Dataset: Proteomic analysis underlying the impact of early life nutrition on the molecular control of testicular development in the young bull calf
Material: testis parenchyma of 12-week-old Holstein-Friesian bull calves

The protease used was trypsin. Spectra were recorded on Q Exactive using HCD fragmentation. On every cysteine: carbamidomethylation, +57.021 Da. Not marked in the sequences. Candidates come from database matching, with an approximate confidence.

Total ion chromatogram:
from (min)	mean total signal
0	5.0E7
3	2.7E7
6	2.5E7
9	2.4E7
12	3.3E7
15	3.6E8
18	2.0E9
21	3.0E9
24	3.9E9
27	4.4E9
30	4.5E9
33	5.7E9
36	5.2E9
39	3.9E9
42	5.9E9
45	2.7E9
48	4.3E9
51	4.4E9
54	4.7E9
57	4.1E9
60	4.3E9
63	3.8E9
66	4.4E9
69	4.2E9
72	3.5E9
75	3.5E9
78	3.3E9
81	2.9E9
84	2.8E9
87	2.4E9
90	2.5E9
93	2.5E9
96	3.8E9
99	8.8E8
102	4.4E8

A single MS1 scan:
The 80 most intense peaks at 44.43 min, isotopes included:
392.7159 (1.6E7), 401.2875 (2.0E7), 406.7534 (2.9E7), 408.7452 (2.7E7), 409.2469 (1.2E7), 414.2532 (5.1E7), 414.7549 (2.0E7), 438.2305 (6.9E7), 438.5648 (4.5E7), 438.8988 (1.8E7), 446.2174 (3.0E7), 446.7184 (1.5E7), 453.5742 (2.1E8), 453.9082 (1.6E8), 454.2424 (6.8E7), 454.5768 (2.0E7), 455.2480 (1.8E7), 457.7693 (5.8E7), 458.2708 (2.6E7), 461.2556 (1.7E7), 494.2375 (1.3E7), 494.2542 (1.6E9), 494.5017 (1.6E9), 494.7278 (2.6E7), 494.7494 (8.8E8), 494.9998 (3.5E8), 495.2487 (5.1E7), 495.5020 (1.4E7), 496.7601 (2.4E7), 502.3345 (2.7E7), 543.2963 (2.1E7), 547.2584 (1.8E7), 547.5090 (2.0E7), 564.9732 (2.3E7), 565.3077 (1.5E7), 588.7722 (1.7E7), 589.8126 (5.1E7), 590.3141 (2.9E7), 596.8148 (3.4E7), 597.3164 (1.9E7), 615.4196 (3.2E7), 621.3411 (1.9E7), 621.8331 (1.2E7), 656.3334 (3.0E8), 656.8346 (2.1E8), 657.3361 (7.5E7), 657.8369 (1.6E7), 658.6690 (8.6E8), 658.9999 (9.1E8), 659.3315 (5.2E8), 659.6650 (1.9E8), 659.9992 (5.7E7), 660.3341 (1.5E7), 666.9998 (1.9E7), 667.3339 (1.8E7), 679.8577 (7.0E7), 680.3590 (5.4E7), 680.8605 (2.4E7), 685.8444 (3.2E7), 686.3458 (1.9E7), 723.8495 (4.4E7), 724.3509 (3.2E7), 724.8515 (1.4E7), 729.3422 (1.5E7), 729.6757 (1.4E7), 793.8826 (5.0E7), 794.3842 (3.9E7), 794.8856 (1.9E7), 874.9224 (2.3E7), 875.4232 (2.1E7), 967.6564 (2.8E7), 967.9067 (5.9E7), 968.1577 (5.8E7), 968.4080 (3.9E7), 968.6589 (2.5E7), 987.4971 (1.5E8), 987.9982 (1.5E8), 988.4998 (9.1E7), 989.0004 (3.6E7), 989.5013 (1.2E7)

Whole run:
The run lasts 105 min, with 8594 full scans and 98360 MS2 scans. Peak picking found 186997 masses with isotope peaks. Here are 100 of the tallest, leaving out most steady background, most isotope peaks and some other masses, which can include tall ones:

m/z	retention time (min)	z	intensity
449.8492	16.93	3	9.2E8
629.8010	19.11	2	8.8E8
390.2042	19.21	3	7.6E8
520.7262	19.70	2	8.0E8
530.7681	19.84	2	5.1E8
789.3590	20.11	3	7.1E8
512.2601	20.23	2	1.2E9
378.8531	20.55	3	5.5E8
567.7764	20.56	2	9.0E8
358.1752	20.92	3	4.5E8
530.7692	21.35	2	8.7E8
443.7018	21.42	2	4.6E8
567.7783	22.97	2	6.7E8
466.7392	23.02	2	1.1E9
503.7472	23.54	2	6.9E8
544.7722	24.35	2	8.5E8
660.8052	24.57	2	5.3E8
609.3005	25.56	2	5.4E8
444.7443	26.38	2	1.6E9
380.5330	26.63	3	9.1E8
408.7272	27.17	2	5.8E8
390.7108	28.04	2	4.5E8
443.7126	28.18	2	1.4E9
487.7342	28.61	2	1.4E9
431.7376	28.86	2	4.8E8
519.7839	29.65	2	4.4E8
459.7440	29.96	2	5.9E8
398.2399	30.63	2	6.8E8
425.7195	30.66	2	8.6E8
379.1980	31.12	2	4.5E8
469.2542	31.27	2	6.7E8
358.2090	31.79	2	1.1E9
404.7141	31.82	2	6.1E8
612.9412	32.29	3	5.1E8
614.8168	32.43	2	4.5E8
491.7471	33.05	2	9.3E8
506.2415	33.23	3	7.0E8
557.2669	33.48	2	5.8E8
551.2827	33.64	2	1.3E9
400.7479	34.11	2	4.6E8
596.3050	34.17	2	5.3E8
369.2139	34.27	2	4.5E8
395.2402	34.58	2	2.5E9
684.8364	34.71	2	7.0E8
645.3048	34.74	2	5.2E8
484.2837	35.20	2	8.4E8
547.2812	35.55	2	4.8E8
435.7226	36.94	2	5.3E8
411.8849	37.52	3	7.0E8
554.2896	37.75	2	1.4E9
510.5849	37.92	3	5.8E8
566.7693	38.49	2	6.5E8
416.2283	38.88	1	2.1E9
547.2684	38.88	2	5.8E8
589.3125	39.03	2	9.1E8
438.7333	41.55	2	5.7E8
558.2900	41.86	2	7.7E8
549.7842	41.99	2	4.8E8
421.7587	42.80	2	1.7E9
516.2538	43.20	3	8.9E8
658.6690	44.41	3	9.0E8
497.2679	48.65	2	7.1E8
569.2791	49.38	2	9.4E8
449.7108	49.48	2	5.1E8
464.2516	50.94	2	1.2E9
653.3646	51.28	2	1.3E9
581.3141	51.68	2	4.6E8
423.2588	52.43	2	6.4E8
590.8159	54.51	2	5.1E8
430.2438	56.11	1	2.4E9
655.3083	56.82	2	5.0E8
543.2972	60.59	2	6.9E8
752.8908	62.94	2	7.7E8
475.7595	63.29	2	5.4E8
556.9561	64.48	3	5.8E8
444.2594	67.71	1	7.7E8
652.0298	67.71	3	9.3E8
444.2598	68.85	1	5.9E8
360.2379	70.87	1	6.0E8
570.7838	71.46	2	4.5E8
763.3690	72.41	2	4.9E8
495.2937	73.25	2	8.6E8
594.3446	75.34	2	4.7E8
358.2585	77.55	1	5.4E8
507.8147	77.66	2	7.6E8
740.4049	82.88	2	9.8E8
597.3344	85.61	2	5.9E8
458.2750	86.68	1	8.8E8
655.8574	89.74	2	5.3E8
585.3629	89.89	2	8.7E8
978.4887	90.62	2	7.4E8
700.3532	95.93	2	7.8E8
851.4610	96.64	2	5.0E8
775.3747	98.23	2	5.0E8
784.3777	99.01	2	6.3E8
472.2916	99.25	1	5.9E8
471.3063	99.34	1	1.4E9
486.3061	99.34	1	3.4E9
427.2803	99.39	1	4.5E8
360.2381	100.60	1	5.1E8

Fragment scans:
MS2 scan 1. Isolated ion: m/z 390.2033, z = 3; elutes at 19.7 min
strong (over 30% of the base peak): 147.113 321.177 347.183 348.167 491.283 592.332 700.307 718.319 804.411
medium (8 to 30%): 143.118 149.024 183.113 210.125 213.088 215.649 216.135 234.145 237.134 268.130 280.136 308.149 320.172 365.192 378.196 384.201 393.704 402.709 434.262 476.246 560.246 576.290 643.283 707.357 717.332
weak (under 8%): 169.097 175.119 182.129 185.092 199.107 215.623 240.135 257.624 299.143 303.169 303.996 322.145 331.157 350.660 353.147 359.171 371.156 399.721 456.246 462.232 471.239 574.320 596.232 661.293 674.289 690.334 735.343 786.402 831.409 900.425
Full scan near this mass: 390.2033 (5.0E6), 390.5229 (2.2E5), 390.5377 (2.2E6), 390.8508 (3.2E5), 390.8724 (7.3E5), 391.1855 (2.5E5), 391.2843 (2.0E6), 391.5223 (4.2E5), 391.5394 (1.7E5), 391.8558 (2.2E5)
Ions assigned: 147.113 y1, 185.092 int. PD-CO, 210.125 b2-H2O, 213.088 int. PD, 216.135 y2-H2O, 234.145 y2, 237.134 int. VH, 280.136 b5-H2O²⁺, 303.169 y3-H2O, 321.177 y3, 347.183 b3-H2O, 348.167 b3-NH3, 359.171 b7-H2O²⁺, 365.192 b3, 371.156 int. PDTG, 384.201 precursor-H2O³⁺, 393.704 y8-H2O²⁺, 402.709 y8²⁺, 434.262 y4, 462.232 y9-H2O²⁺, 471.239 y9²⁺, 491.283 y5, 560.246 b5-NH3, 574.320 y6-H2O, 592.332 y6, 661.293 b6-NH3, 690.334 y7-NH3, 707.357 y7, 717.332 b7-H2O, 718.319 b7-NH3, 735.343 b7, 786.402 y8-H2O, 804.411 y8
First choice: QVHPDTGISSK (99%)
From: Histone H2B type 1-K (H2BC12, Q2M2T1) (or a close relative)

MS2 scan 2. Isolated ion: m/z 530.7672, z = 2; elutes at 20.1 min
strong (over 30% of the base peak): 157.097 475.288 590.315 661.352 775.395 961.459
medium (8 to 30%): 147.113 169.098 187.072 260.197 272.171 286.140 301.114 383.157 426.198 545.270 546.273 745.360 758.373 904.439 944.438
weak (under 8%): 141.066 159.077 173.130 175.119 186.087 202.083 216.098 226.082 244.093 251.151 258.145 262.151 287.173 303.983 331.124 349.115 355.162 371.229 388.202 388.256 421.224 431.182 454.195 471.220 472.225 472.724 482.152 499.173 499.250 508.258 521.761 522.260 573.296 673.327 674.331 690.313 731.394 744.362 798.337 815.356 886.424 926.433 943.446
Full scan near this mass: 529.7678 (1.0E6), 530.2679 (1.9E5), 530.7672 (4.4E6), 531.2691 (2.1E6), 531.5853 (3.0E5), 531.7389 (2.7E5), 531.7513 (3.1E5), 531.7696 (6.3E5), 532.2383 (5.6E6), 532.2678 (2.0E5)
Ions assigned: 147.113 y1, 157.097 b2, 159.077 int. GE-CO, 186.087 int. NA, 187.072 int. GE, 216.098 int. SQ, 226.082 int. EN-H2O, 244.093 int. EN, 258.145 a3, 260.197 y2, 286.140 b3, 301.114 int. GEN, 331.124 int. DSQ, 371.229 y3-NH3, 383.157 b4-NH3, 388.202 y7²⁺, 388.256 y3, 454.195 b5-NH3, 471.220 b5, 472.225 y9-H2O²⁺, 472.724 y9-NH3²⁺, 475.288 y4, 521.761 precursor-H2O²⁺, 522.260 precursor-NH3²⁺, 590.315 y5, 661.352 y6, 758.373 y7-NH3, 775.395 y7, 886.424 y8-H2O, 904.439 y8, 943.446 y9-H2O, 944.438 y9-NH3, 961.459 y9
First choice: VGENADSQIK (99%)
From: Histone H1.0 (H1-0, Q0IIJ2)

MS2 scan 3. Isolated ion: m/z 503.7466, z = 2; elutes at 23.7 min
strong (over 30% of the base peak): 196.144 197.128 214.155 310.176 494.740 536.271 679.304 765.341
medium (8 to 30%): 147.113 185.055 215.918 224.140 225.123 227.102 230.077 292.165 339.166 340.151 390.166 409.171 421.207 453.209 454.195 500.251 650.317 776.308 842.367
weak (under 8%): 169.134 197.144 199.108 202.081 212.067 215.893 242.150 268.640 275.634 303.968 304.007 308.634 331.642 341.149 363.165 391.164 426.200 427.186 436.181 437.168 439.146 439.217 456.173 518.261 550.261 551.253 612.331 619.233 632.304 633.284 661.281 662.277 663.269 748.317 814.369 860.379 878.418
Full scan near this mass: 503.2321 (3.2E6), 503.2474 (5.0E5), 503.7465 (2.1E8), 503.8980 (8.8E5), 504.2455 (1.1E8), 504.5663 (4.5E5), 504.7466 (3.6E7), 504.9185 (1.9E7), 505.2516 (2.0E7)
Ions assigned: 147.113 y1, 199.108 int. PE-CO, 202.081 int. DN-CO, 214.155 a2, 224.140 b2-H2O, 225.123 b2-NH3, 227.102 int. PE, 230.077 int. DN, 242.150 b2, 268.640 y4²⁺, 292.165 y2-H2O, 310.176 y2, 339.166 b3-H2O, 340.151 b3-NH3, 341.149 int. NPE, 390.166 int. PEY, 421.207 y3-H2O, 439.217 y3, 453.209 b4-H2O, 454.195 b4-NH3, 456.173 int. DNPE, 494.740 precursor-H2O²⁺, 518.261 y4-H2O, 536.271 y4, 550.261 b5-H2O, 632.304 y5-H2O, 633.284 y5-NH3, 650.317 y5, 679.304 b6-H2O, 748.317 y6-NH3, 765.341 y6, 842.367 b7-H2O, 860.379 b7, 878.418 y7
First choice: QIDNPEYK (99%)
From: Calreticulin (CALR, P52193)

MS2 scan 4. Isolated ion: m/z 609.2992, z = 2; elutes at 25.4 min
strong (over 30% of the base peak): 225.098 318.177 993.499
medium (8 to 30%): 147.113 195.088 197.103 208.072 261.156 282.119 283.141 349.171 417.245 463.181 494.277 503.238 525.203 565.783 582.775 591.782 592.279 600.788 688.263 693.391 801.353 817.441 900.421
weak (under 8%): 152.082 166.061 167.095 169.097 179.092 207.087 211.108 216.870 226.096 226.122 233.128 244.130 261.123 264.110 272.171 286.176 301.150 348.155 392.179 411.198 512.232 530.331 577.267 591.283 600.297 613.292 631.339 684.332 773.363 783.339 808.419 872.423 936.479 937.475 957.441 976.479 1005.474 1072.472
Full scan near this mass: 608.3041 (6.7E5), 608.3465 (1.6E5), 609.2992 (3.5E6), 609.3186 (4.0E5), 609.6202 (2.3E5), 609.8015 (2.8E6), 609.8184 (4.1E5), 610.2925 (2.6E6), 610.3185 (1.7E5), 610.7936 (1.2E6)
Ions assigned: 147.113 y1, 195.088 int. HG, 197.103 a2, 207.087 b2-H2O, 225.098 b2, 244.130 y2-NH3, 261.156 y2, 264.110 b3-H2O, 282.119 b3, 301.150 y3-NH3, 318.177 y3, 392.179 int. DYL, 417.245 y4, 525.203 b5, 530.331 y5, 565.783 y10²⁺, 600.297 precursor-H2O²⁺, 600.788 precursor-NH3²⁺, 688.263 b6, 693.391 y6, 783.339 b7-H2O, 801.353 b7, 808.419 y7, 872.423 a8, 900.421 b8, 936.479 y8, 937.475 y8 iso1, 957.441 b9, 976.479 y9-NH3, 993.499 y9
First choice: SHGQDYLVGNK (99%)
From: Glutathione S-transferase A1 (GSTA1, Q28035)

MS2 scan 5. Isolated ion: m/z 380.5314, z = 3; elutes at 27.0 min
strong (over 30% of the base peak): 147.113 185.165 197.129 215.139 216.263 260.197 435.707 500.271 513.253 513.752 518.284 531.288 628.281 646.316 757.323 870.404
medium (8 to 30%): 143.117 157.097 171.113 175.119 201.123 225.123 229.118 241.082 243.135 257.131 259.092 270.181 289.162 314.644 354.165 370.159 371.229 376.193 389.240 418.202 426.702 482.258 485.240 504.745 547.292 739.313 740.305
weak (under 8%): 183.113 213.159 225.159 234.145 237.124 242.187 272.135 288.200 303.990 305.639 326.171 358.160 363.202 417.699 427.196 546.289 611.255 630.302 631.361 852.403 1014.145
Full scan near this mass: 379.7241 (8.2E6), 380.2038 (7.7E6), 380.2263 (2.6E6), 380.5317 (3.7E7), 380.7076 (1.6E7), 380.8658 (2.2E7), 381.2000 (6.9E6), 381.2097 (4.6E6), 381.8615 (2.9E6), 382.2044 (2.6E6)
Ions assigned: 143.117 a2, 157.097 int. GV, 171.113 b2, 175.119 y1, 185.165 int. VI-CO, 213.159 int. VI, 215.139 int. IE-CO, 225.123 int. IE-H2O, 242.187 a3, 243.135 int. IE, 257.131 y4²⁺, 270.181 b3, 272.135 y2-NH3, 289.162 y2, 305.639 y5-H2O²⁺, 314.644 y5²⁺, 358.160 int. IED, 370.159 y6-H2O²⁺, 376.193 y3, 426.702 y7-H2O²⁺, 427.196 y7-NH3²⁺, 435.707 y7²⁺, 485.240 y8²⁺, 504.745 y9-H2O²⁺, 513.253 y4, 513.752 y9²⁺, 611.255 y5-NH3, 628.281 y5, 739.313 y6-H2O, 757.323 y6, 852.403 y7-H2O, 870.404 y7
First choice: LGVIEDHSNR (99%)
From: Endoplasmin (HSP90B1, Q95M18)

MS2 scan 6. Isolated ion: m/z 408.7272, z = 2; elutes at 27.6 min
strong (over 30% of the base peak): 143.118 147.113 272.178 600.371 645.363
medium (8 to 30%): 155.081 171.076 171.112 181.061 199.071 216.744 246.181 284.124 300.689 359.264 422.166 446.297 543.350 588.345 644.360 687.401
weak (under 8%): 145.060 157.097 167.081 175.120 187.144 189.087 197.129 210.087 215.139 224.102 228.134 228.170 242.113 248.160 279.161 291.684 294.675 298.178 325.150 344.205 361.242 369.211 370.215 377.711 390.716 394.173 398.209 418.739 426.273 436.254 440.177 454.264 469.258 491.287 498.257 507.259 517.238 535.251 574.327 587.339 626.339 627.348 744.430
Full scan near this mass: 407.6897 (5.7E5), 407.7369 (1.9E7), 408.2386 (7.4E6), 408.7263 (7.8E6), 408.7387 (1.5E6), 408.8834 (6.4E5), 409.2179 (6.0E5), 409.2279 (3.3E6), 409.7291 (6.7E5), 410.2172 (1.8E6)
Ions assigned: 147.113 y1, 189.087 a2, 199.071 b2-H2O, 215.139 y4-NH3²⁺, 224.102 int. SGP-H2O, 228.170 y2-H2O, 242.113 int. SGP, 246.181 y2, 272.178 y5²⁺, 291.684 y6-H2O²⁺, 298.178 int. PSL, 300.689 y6²⁺, 344.205 y7²⁺, 359.264 y3, 440.177 b5-H2O, 446.297 y4, 543.350 y5, 600.371 y6, 687.401 y7
First choice: ESGPSLVK (99%)
From: Ig-like domain-containing protein (G3N148)

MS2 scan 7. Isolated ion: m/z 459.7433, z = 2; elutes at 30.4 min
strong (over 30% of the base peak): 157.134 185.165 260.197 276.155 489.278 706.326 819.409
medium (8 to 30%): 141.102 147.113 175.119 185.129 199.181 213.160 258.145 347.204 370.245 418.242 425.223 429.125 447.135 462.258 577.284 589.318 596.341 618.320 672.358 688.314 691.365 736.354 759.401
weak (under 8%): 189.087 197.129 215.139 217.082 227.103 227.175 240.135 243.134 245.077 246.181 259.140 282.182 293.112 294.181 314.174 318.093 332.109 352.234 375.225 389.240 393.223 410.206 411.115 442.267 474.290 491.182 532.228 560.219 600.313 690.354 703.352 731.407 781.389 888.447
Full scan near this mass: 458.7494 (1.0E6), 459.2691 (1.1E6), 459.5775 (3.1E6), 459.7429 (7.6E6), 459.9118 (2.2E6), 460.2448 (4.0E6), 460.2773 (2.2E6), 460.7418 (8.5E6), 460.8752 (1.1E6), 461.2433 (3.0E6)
Ions assigned: 147.113 y1, 185.165 a2, 213.160 b2, 215.139 int. LE-CO, 217.082 int. ED-CO, 243.134 int. LE, 245.077 int. ED, 260.197 y2, 318.093 int. DSD, 332.109 int. EDS, 375.225 y3, 410.206 y7²⁺, 447.135 int. EDSD, 462.258 y4, 577.284 y5, 688.314 y6-H2O, 706.326 y6, 819.409 y7
First choice: VLEDSDLK (99%)
From: Endoplasmic reticulum chaperone BiP (HSPA5, Q0VCX2)

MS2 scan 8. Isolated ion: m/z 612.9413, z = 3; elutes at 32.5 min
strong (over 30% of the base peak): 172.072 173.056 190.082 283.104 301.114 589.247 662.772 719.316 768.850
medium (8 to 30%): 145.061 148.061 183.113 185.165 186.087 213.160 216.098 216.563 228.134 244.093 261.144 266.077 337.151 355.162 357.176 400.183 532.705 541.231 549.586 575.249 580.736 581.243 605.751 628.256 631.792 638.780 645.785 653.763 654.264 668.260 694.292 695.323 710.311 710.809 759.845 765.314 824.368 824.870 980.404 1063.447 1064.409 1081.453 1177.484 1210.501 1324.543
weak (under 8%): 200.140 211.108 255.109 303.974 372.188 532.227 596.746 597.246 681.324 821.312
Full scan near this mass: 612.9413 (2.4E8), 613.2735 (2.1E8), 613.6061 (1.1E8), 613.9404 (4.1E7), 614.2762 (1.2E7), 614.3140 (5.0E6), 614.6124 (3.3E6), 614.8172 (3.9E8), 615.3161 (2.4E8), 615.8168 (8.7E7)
Ions assigned: 145.061 a2, 148.061 y1, 173.056 b2, 185.165 int. VI-CO, 186.087 int. GQ, 200.140 int. QV-CO, 213.160 int. VI, 216.098 int. SQ, 228.134 int. QV, 244.093 int. NE, 261.144 y2, 283.104 b3-H2O, 301.114 b3, 357.176 int. INE, 372.188 a4, 400.183 b4, 532.227 y9-H2O²⁺, 541.231 y9²⁺, 596.746 y10-H2O²⁺, 597.246 y10-H2O²⁺ iso1, 605.751 y10²⁺, 628.256 y5, 653.763 y11-H2O²⁺, 654.264 y11-NH3²⁺, 662.772 y11²⁺, 710.311 y12-H2O²⁺, 710.809 y12-NH3²⁺, 719.316 y12²⁺, 759.845 y13-H2O²⁺, 765.314 y6, 768.850 y13²⁺, 824.368 y14-NH3²⁺, 824.870 y14-NH3²⁺ iso1, 980.404 y8, 1063.447 y9-H2O, 1081.453 y9, 1210.501 y10, 1324.543 y11
First choice: DGQVINETSQHHDDLE (99%)
From: Vimentin (VIM, P48616)

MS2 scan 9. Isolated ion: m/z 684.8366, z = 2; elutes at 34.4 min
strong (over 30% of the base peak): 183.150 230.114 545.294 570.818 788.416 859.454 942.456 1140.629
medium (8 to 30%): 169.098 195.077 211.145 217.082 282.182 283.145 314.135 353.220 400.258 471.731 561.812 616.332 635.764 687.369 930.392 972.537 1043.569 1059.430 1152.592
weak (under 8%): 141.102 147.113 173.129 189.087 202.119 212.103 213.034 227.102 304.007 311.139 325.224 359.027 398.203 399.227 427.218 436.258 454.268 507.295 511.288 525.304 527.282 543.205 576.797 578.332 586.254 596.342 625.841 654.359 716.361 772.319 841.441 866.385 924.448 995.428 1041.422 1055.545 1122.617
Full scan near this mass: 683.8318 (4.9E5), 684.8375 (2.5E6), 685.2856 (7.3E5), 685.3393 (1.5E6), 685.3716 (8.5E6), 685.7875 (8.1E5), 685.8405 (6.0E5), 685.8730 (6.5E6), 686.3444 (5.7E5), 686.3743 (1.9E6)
Ions assigned: 147.113 y1, 189.087 a2, 217.082 b2, 314.135 b3, 325.224 y3-H2O, 399.227 a4, 400.258 y4, 427.218 b4, 471.731 y9²⁺, 543.205 int. PESND, 576.797 y11²⁺, 716.361 y7, 924.448 y9-H2O, 942.456 y9, 1055.545 y10, 1152.592 y11
First choice: SEPIPESNDGPVK (99%)
From: Protein disulfide-isomerase A3 (PDIA3, P38657)
Likely co-fragmented peptide: TQPALATAAPATEK (2+, m/z 685.37): 230.114 b2, 398.203 b4, 511.288 b5, 545.294 y5, 616.332 y6, 687.369 y7, 788.416 y8, 859.454 y9, 972.537 y10, 1043.569 y11, 1140.629 y12

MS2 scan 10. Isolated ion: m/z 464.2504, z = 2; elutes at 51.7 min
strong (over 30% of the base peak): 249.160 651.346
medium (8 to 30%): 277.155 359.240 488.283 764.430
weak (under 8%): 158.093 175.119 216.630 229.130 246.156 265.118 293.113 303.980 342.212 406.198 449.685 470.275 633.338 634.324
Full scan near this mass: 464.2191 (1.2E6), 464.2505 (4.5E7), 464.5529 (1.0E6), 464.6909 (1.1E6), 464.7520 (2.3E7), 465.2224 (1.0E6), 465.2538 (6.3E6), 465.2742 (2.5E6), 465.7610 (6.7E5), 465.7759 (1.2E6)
Ions assigned: 158.093 y1-NH3, 175.119 y1, 229.130 y2-NH3, 246.156 y2, 249.160 a2, 265.118 int. YE-CO, 277.155 b2, 293.113 int. YE, 342.212 y3-NH3, 359.240 y3, 406.198 int. LYE, 470.275 y4-H2O, 488.283 y4, 633.338 y5-H2O, 634.324 y5-NH3, 651.346 y5, 764.430 y6
First choice: YLYEIAR (90%); else YIYEIAR (10%)
The I/L forms fit the peaks equally well.
From: Albumin (ALB, P02769) (or a close relative)

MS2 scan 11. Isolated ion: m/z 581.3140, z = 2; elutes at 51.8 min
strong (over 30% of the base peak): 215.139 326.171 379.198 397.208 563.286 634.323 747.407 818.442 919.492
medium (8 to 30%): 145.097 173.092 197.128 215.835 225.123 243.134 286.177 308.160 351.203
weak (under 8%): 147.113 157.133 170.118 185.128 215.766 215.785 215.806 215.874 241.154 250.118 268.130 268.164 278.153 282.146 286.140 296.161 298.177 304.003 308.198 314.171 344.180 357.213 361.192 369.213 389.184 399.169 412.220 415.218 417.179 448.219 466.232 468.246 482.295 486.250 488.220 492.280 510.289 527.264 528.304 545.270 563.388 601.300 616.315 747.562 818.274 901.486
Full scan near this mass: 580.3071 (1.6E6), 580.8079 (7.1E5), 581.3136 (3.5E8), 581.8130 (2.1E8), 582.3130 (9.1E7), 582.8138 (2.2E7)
Ions assigned: 145.097 int. TA-CO, 147.113 y1, 157.133 int. AL-CO, 173.092 int. TA, 185.128 int. AL, 215.139 a2, 225.123 b2-H2O, 243.134 b2, 268.130 int. PST-H2O, 268.164 int. ITA-H2O, 278.153 y2, 282.146 y5²⁺, 286.140 int. PST, 286.177 int. ITA, 326.171 b3-H2O, 344.180 b3, 357.213 int. TALA, 361.192 y3-H2O, 369.213 int. LAPS, 379.198 y3, 397.208 b4-H2O, 415.218 b4, 417.179 int. PSTM, 448.219 y4-H2O, 466.232 y4, 510.289 b5-H2O, 528.304 b5, 545.270 y5-H2O, 563.286 y5, 616.315 y6-H2O, 634.323 y6, 747.407 y7, 818.442 y8, 901.486 y9-H2O, 919.492 y9
First choice: EITALAPSTMK (99%)
From: Actin, cytoplasmic 2 (ACTG1, P63258) (or a close relative)

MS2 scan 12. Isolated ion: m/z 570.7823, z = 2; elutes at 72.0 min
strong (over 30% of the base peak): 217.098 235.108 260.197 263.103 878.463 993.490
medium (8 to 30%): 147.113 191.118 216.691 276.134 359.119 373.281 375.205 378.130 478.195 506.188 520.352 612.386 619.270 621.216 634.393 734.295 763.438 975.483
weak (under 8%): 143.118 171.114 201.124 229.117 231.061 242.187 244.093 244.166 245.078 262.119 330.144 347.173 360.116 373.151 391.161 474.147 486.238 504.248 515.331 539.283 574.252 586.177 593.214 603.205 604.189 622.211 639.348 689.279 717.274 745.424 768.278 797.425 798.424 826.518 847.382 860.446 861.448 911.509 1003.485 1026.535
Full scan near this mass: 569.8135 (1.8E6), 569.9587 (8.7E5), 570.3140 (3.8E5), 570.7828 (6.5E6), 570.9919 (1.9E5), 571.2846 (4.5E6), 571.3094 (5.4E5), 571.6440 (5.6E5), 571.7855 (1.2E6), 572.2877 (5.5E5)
Ions assigned: 147.113 y1, 231.061 int. DD, 235.108 a2, 242.187 y2-H2O, 244.093 int. EN, 245.078 int. DE, 260.197 y2, 262.119 int. NF, 263.103 b2, 359.119 int. DEN, 360.116 b3-H2O, 373.151 int. ENF-H2O, 373.281 y3, 375.205 int. NFI, 378.130 b3, 391.161 int. ENF, 474.147 int. DDEN, 504.248 int. ENFI, 506.188 int. DENF, 520.352 y4, 603.205 b5-H2O, 604.189 b5-NH3, 621.216 b5, 634.393 y5, 745.424 y6-H2O, 763.438 y6, 768.278 b6, 860.446 y7-H2O, 878.463 y7, 975.483 y8-H2O, 993.490 y8
First choice: FDDENFILK (99%)
From: Peptidyl-prolyl cis-trans isomerase A (PPIA, P62935) (or a close relative)

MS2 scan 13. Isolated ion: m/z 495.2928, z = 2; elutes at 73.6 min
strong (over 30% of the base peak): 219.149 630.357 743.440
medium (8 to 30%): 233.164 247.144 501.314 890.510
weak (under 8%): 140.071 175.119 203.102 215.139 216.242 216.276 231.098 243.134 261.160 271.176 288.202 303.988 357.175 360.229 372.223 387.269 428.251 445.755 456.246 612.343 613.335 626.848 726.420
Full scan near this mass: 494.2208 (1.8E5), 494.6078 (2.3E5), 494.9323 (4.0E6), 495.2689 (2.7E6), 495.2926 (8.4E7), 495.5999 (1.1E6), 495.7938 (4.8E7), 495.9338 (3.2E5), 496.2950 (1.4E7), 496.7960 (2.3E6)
Ions assigned: 175.119 y1, 215.139 int. LE-CO, 219.149 a2, 233.164 int. FL-CO, 243.134 int. LE, 247.144 b2, 261.160 int. FL, 271.176 y2-NH3, 288.202 y2, 357.175 int. LEN, 360.229 b3, 372.223 y6²⁺, 387.269 y3, 445.755 y7²⁺, 456.246 int. LENV, 501.314 y4, 612.343 y5-H2O, 613.335 y5-NH3, 630.357 y5, 726.420 y6-NH3, 743.440 y6, 890.510 y7
First choice: VFLENVIR (65%); else VFLENVLR (35%)
The I/L forms fit the peaks equally well.
From: Histone H4 (P62803)

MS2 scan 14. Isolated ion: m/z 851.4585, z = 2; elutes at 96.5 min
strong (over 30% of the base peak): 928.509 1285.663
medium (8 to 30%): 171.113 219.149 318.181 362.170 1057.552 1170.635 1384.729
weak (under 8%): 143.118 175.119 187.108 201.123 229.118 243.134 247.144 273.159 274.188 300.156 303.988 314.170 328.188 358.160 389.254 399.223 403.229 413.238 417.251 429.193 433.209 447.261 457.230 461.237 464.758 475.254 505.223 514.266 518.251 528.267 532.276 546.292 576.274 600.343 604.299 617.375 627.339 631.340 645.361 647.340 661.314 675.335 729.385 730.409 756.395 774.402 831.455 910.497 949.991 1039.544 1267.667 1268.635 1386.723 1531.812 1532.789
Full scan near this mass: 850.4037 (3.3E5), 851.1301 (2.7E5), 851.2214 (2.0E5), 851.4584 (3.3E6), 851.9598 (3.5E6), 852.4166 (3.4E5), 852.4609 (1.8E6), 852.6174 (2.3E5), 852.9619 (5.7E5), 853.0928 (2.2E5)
Ions assigned: 143.118 a2, 171.113 b2, 175.119 y1, 201.123 int. TV, 219.149 int. VF-CO, 229.118 int. DL, 243.134 int. LE, 247.144 int. VF, 274.188 y2, 318.181 b3, 328.188 int. VDL, 358.160 int. DLE, 362.170 int. FVD, 389.254 a4, 403.229 y3, 417.251 b4, 457.230 int. VDLE, 461.237 int. VFVD, 464.758 y8²⁺, 475.254 int. FVDL, 514.266 b5-H2O, 518.251 y4, 532.276 b5, 631.340 y5, 645.361 b6, 730.409 y6, 756.395 b7-H2O, 774.402 b7, 831.455 y7, 910.497 y8-H2O, 928.509 y8, 1039.544 y9-H2O, 1057.552 y9, 1170.635 y10, 1268.635 y11-NH3, 1285.663 y11, 1384.729 y12, 1531.812 y13
First choice: AVFVDLEPTVIDEVR (99%)
From: Tubulin alpha-1B chain (P81947) (or a close relative)

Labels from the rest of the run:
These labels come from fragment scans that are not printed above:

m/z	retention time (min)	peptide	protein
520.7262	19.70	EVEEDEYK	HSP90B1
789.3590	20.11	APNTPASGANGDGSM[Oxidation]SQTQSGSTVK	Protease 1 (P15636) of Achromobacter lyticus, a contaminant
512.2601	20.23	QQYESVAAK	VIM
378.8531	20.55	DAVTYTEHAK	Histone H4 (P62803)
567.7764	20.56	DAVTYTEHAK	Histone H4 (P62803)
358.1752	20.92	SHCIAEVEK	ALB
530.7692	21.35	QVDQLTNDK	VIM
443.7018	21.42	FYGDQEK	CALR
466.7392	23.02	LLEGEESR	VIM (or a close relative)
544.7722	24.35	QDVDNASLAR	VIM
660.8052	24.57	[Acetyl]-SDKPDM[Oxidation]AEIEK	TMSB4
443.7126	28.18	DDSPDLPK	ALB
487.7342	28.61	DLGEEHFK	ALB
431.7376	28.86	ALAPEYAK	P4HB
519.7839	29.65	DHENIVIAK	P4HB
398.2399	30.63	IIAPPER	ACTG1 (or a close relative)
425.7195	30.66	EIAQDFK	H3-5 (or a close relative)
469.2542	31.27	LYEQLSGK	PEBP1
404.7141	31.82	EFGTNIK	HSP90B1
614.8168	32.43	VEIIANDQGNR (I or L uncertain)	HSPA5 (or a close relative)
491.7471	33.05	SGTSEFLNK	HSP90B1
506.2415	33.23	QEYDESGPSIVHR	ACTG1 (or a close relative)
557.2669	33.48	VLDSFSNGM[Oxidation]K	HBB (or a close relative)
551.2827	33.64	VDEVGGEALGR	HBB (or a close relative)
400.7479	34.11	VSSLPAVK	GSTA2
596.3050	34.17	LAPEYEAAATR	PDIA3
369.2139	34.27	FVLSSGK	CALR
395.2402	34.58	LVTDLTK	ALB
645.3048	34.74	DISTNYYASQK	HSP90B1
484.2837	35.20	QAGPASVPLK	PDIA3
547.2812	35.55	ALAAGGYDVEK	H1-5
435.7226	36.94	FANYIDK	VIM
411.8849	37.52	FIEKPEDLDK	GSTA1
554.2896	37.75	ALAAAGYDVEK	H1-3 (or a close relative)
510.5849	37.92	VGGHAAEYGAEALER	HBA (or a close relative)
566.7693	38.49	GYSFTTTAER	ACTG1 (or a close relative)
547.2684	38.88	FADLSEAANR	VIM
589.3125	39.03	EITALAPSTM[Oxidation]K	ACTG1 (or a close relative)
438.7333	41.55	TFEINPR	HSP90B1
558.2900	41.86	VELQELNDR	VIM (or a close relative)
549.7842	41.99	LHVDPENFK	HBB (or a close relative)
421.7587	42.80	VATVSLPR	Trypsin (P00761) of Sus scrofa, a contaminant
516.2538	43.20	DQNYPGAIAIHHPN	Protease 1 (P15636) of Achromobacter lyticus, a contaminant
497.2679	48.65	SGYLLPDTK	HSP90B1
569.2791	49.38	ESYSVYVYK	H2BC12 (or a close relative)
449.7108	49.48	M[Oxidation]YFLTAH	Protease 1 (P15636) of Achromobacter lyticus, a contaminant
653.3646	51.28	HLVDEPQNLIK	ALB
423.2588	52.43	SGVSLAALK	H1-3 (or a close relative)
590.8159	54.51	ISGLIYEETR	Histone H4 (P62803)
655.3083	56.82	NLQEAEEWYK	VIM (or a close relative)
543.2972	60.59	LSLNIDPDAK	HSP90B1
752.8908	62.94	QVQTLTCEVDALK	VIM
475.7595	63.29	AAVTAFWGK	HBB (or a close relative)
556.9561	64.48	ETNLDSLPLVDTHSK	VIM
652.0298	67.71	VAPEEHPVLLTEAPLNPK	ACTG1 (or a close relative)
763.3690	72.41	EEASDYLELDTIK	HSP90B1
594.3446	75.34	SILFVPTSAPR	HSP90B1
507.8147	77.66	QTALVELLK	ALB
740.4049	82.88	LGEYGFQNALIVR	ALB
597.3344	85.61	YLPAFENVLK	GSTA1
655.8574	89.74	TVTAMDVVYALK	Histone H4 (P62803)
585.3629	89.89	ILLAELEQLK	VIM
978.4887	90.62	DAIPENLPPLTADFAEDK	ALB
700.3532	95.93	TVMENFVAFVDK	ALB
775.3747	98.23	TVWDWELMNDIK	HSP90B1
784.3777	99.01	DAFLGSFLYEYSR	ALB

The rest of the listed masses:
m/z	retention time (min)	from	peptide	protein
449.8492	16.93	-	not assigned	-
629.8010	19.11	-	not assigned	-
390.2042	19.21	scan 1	QVHPDTGISSK	H2BC12 (or a close relative)
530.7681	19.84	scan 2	VGENADSQIK	H1-0
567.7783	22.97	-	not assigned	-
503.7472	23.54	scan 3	QIDNPEYK	CALR
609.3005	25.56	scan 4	SHGQDYLVGNK	GSTA1
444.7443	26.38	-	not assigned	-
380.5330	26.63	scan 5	LGVIEDHSNR	HSP90B1
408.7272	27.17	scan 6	ESGPSLVK	Ig-like domain-containing protein (G3N148)
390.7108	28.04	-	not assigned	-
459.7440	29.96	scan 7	VLEDSDLK	HSPA5
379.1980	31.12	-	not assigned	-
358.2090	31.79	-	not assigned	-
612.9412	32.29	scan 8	DGQVINETSQHHDDLE	VIM
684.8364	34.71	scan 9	SEPIPESNDGPVK	PDIA3
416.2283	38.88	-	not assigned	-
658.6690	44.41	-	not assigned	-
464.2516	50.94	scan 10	YLYEIAR	ALB (or a close relative)
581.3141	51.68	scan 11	EITALAPSTMK	ACTG1 (or a close relative)
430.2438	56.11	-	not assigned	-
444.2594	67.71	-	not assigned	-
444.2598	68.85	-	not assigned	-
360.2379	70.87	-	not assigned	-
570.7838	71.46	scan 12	FDDENFILK	PPIA (or a close relative)
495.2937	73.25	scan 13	VFLENVIR (I or L uncertain)	Histone H4 (P62803)
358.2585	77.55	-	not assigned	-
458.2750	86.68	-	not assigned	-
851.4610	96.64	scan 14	AVFVDLEPTVIDEVR	Tubulin alpha-1B chain (P81947) (or a close relative)
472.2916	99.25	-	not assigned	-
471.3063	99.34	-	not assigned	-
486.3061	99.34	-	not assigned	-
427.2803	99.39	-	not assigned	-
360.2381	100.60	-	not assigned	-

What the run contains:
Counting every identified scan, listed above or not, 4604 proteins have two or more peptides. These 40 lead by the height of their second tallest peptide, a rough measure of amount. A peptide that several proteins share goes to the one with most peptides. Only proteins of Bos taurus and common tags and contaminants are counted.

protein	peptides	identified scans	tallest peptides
Albumin (ALB, P02769)	63	426	2.5E9 1.7E9 1.5E9
Histone H1.3 (H1-3, A7MAZ5)	15	41	1.7E9 1.4E9 6.4E8
Actin, cytoplasmic 2 (ACTG1, P63258)	49	327	1.4E9 1.2E9 9.3E8
Vimentin (VIM, P48616)	82	475	1.2E9 1.1E9 8.7E8
Histone H2B type 1-K (H2BC12, Q2M2T1) (or a close relative)	22	113	2.2E9 9.4E8 7.6E8
Endoplasmin (HSP90B1, Q95M18)	80	648	9.9E8 9.3E8 9.1E8
Protease 1 (P15636, Achromobacter lyticus), a common contaminant	40	149	1.6E9 8.9E8 7.1E8
Histone H3.3C (H3-5, A5PK61) (or a close relative)	3	16	8.6E8 8.5E8 1.3E8
Hemoglobin subunit beta (HBB, P02070)	24	169	1.3E9 7.7E8 5.8E8
Protein disulfide-isomerase A3 (PDIA3, P38657)	55	273	8.4E8 7.0E8 5.3E8
Phosphatidylethanolamine-binding protein 1 (PEBP1, P13696)	16	60	7.7E8 6.7E8 2.9E8
Endoplasmic reticulum chaperone BiP (HSPA5, Q0VCX2)	48	250	5.9E8 5.9E8 5.1E8
Glutathione S-transferase A1 (GSTA1, Q28035)	18	106	7.0E8 5.9E8 5.4E8
Histone H4 (P62803)	16	103	8.6E8 5.5E8 5.3E8
Calreticulin (CALR, P52193)	35	176	6.9E8 4.6E8 4.5E8
Tubulin alpha-1B chain (P81947) (or a close relative)	33	118	5.0E8 4.6E8 3.1E8
H1.5 linker histone, cluster member (H1-5, A0AAA9S219)	8	14	4.8E8 4.6E8 6.2E7
Protein disulfide-isomerase (P4HB, P05307)	48	171	4.8E8 4.4E8 2.9E8
Hemoglobin subunit alpha (HBA, P01966)	31	206	5.8E8 4.1E8 3.9E8
Ig-like domain-containing protein (A0A3Q1M3L6)	19	69	5.3E8 4.0E8 1.4E8
Serpin A3-1 (SERPINA3-1, Q9TTE1) (or a close relative)	21	58	4.1E8 3.9E8 3.2E8
Collagen alpha-1(I) chain (COL1A1, P02453)	25	54	4.2E8 3.9E8 2.3E8
Trypsin (P00761, Sus scrofa), a common contaminant	15	45	1.7E9 3.4E8 6.1E7
Ubiquitin-ribosomal protein eS31 fusion protein (RPS27A, P62992)	8	71	4.5E8 3.3E8 2.0E8
Peptidyl-prolyl cis-trans isomerase B (PPIB, P80311)	19	65	3.5E8 3.2E8 2.7E8
Heat shock protein HSP 90-alpha (HSP90AA1, Q76LV2)	45	227	3.9E8 3.1E8 2.7E8
Calnexin (CANX, A7Z066)	36	94	3.8E8 3.0E8 2.4E8
14-3-3 protein zeta/delta (YWHAZ, P63103)	18	61	3.8E8 3.0E8 3.0E8
Calmodulin (CALM, P62157)	12	33	3.7E8 3.0E8 1.7E8
Serotransferrin (TF, Q29443)	54	173	3.0E8 2.7E8 2.0E8
Tubulin beta-5 chain (TUBB5, Q2KJD0)	30	159	3.6E8 2.7E8 2.1E8
Serpin H1 (SERPINH1, Q2KJH6)	32	102	3.1E8 2.7E8 2.5E8
Histone H2A.J (H2AJ, Q3ZBX9) (or a close relative)	12	96	7.4E8 2.7E8 2.1E8
Glutathione S-transferase (GSTM3, Q2KIV8)	17	73	3.1E8 2.7E8 2.0E8
Heat shock protein beta-1 (HSPB1, Q3T149)	25	62	4.0E8 2.7E8 1.7E8
Alpha-1-antiproteinase (SERPINA1, P34955)	23	83	2.8E8 2.5E8 1.9E8
Elongation factor 1-alpha 1 (EEF1A1, P68103)	26	164	5.2E8 2.4E8 1.3E8
Alpha-2-HS-glycoprotein (AHSG, P12763)	11	69	3.1E8 2.4E8 1.8E8
Peroxiredoxin-4 (PRDX4, Q9BGI2)	17	41	2.5E8 2.4E8 2.3E8
Heat shock cognate 71 kDa protein (HSPA8, P19120)	31	106	2.4E8 2.3E8 2.1E8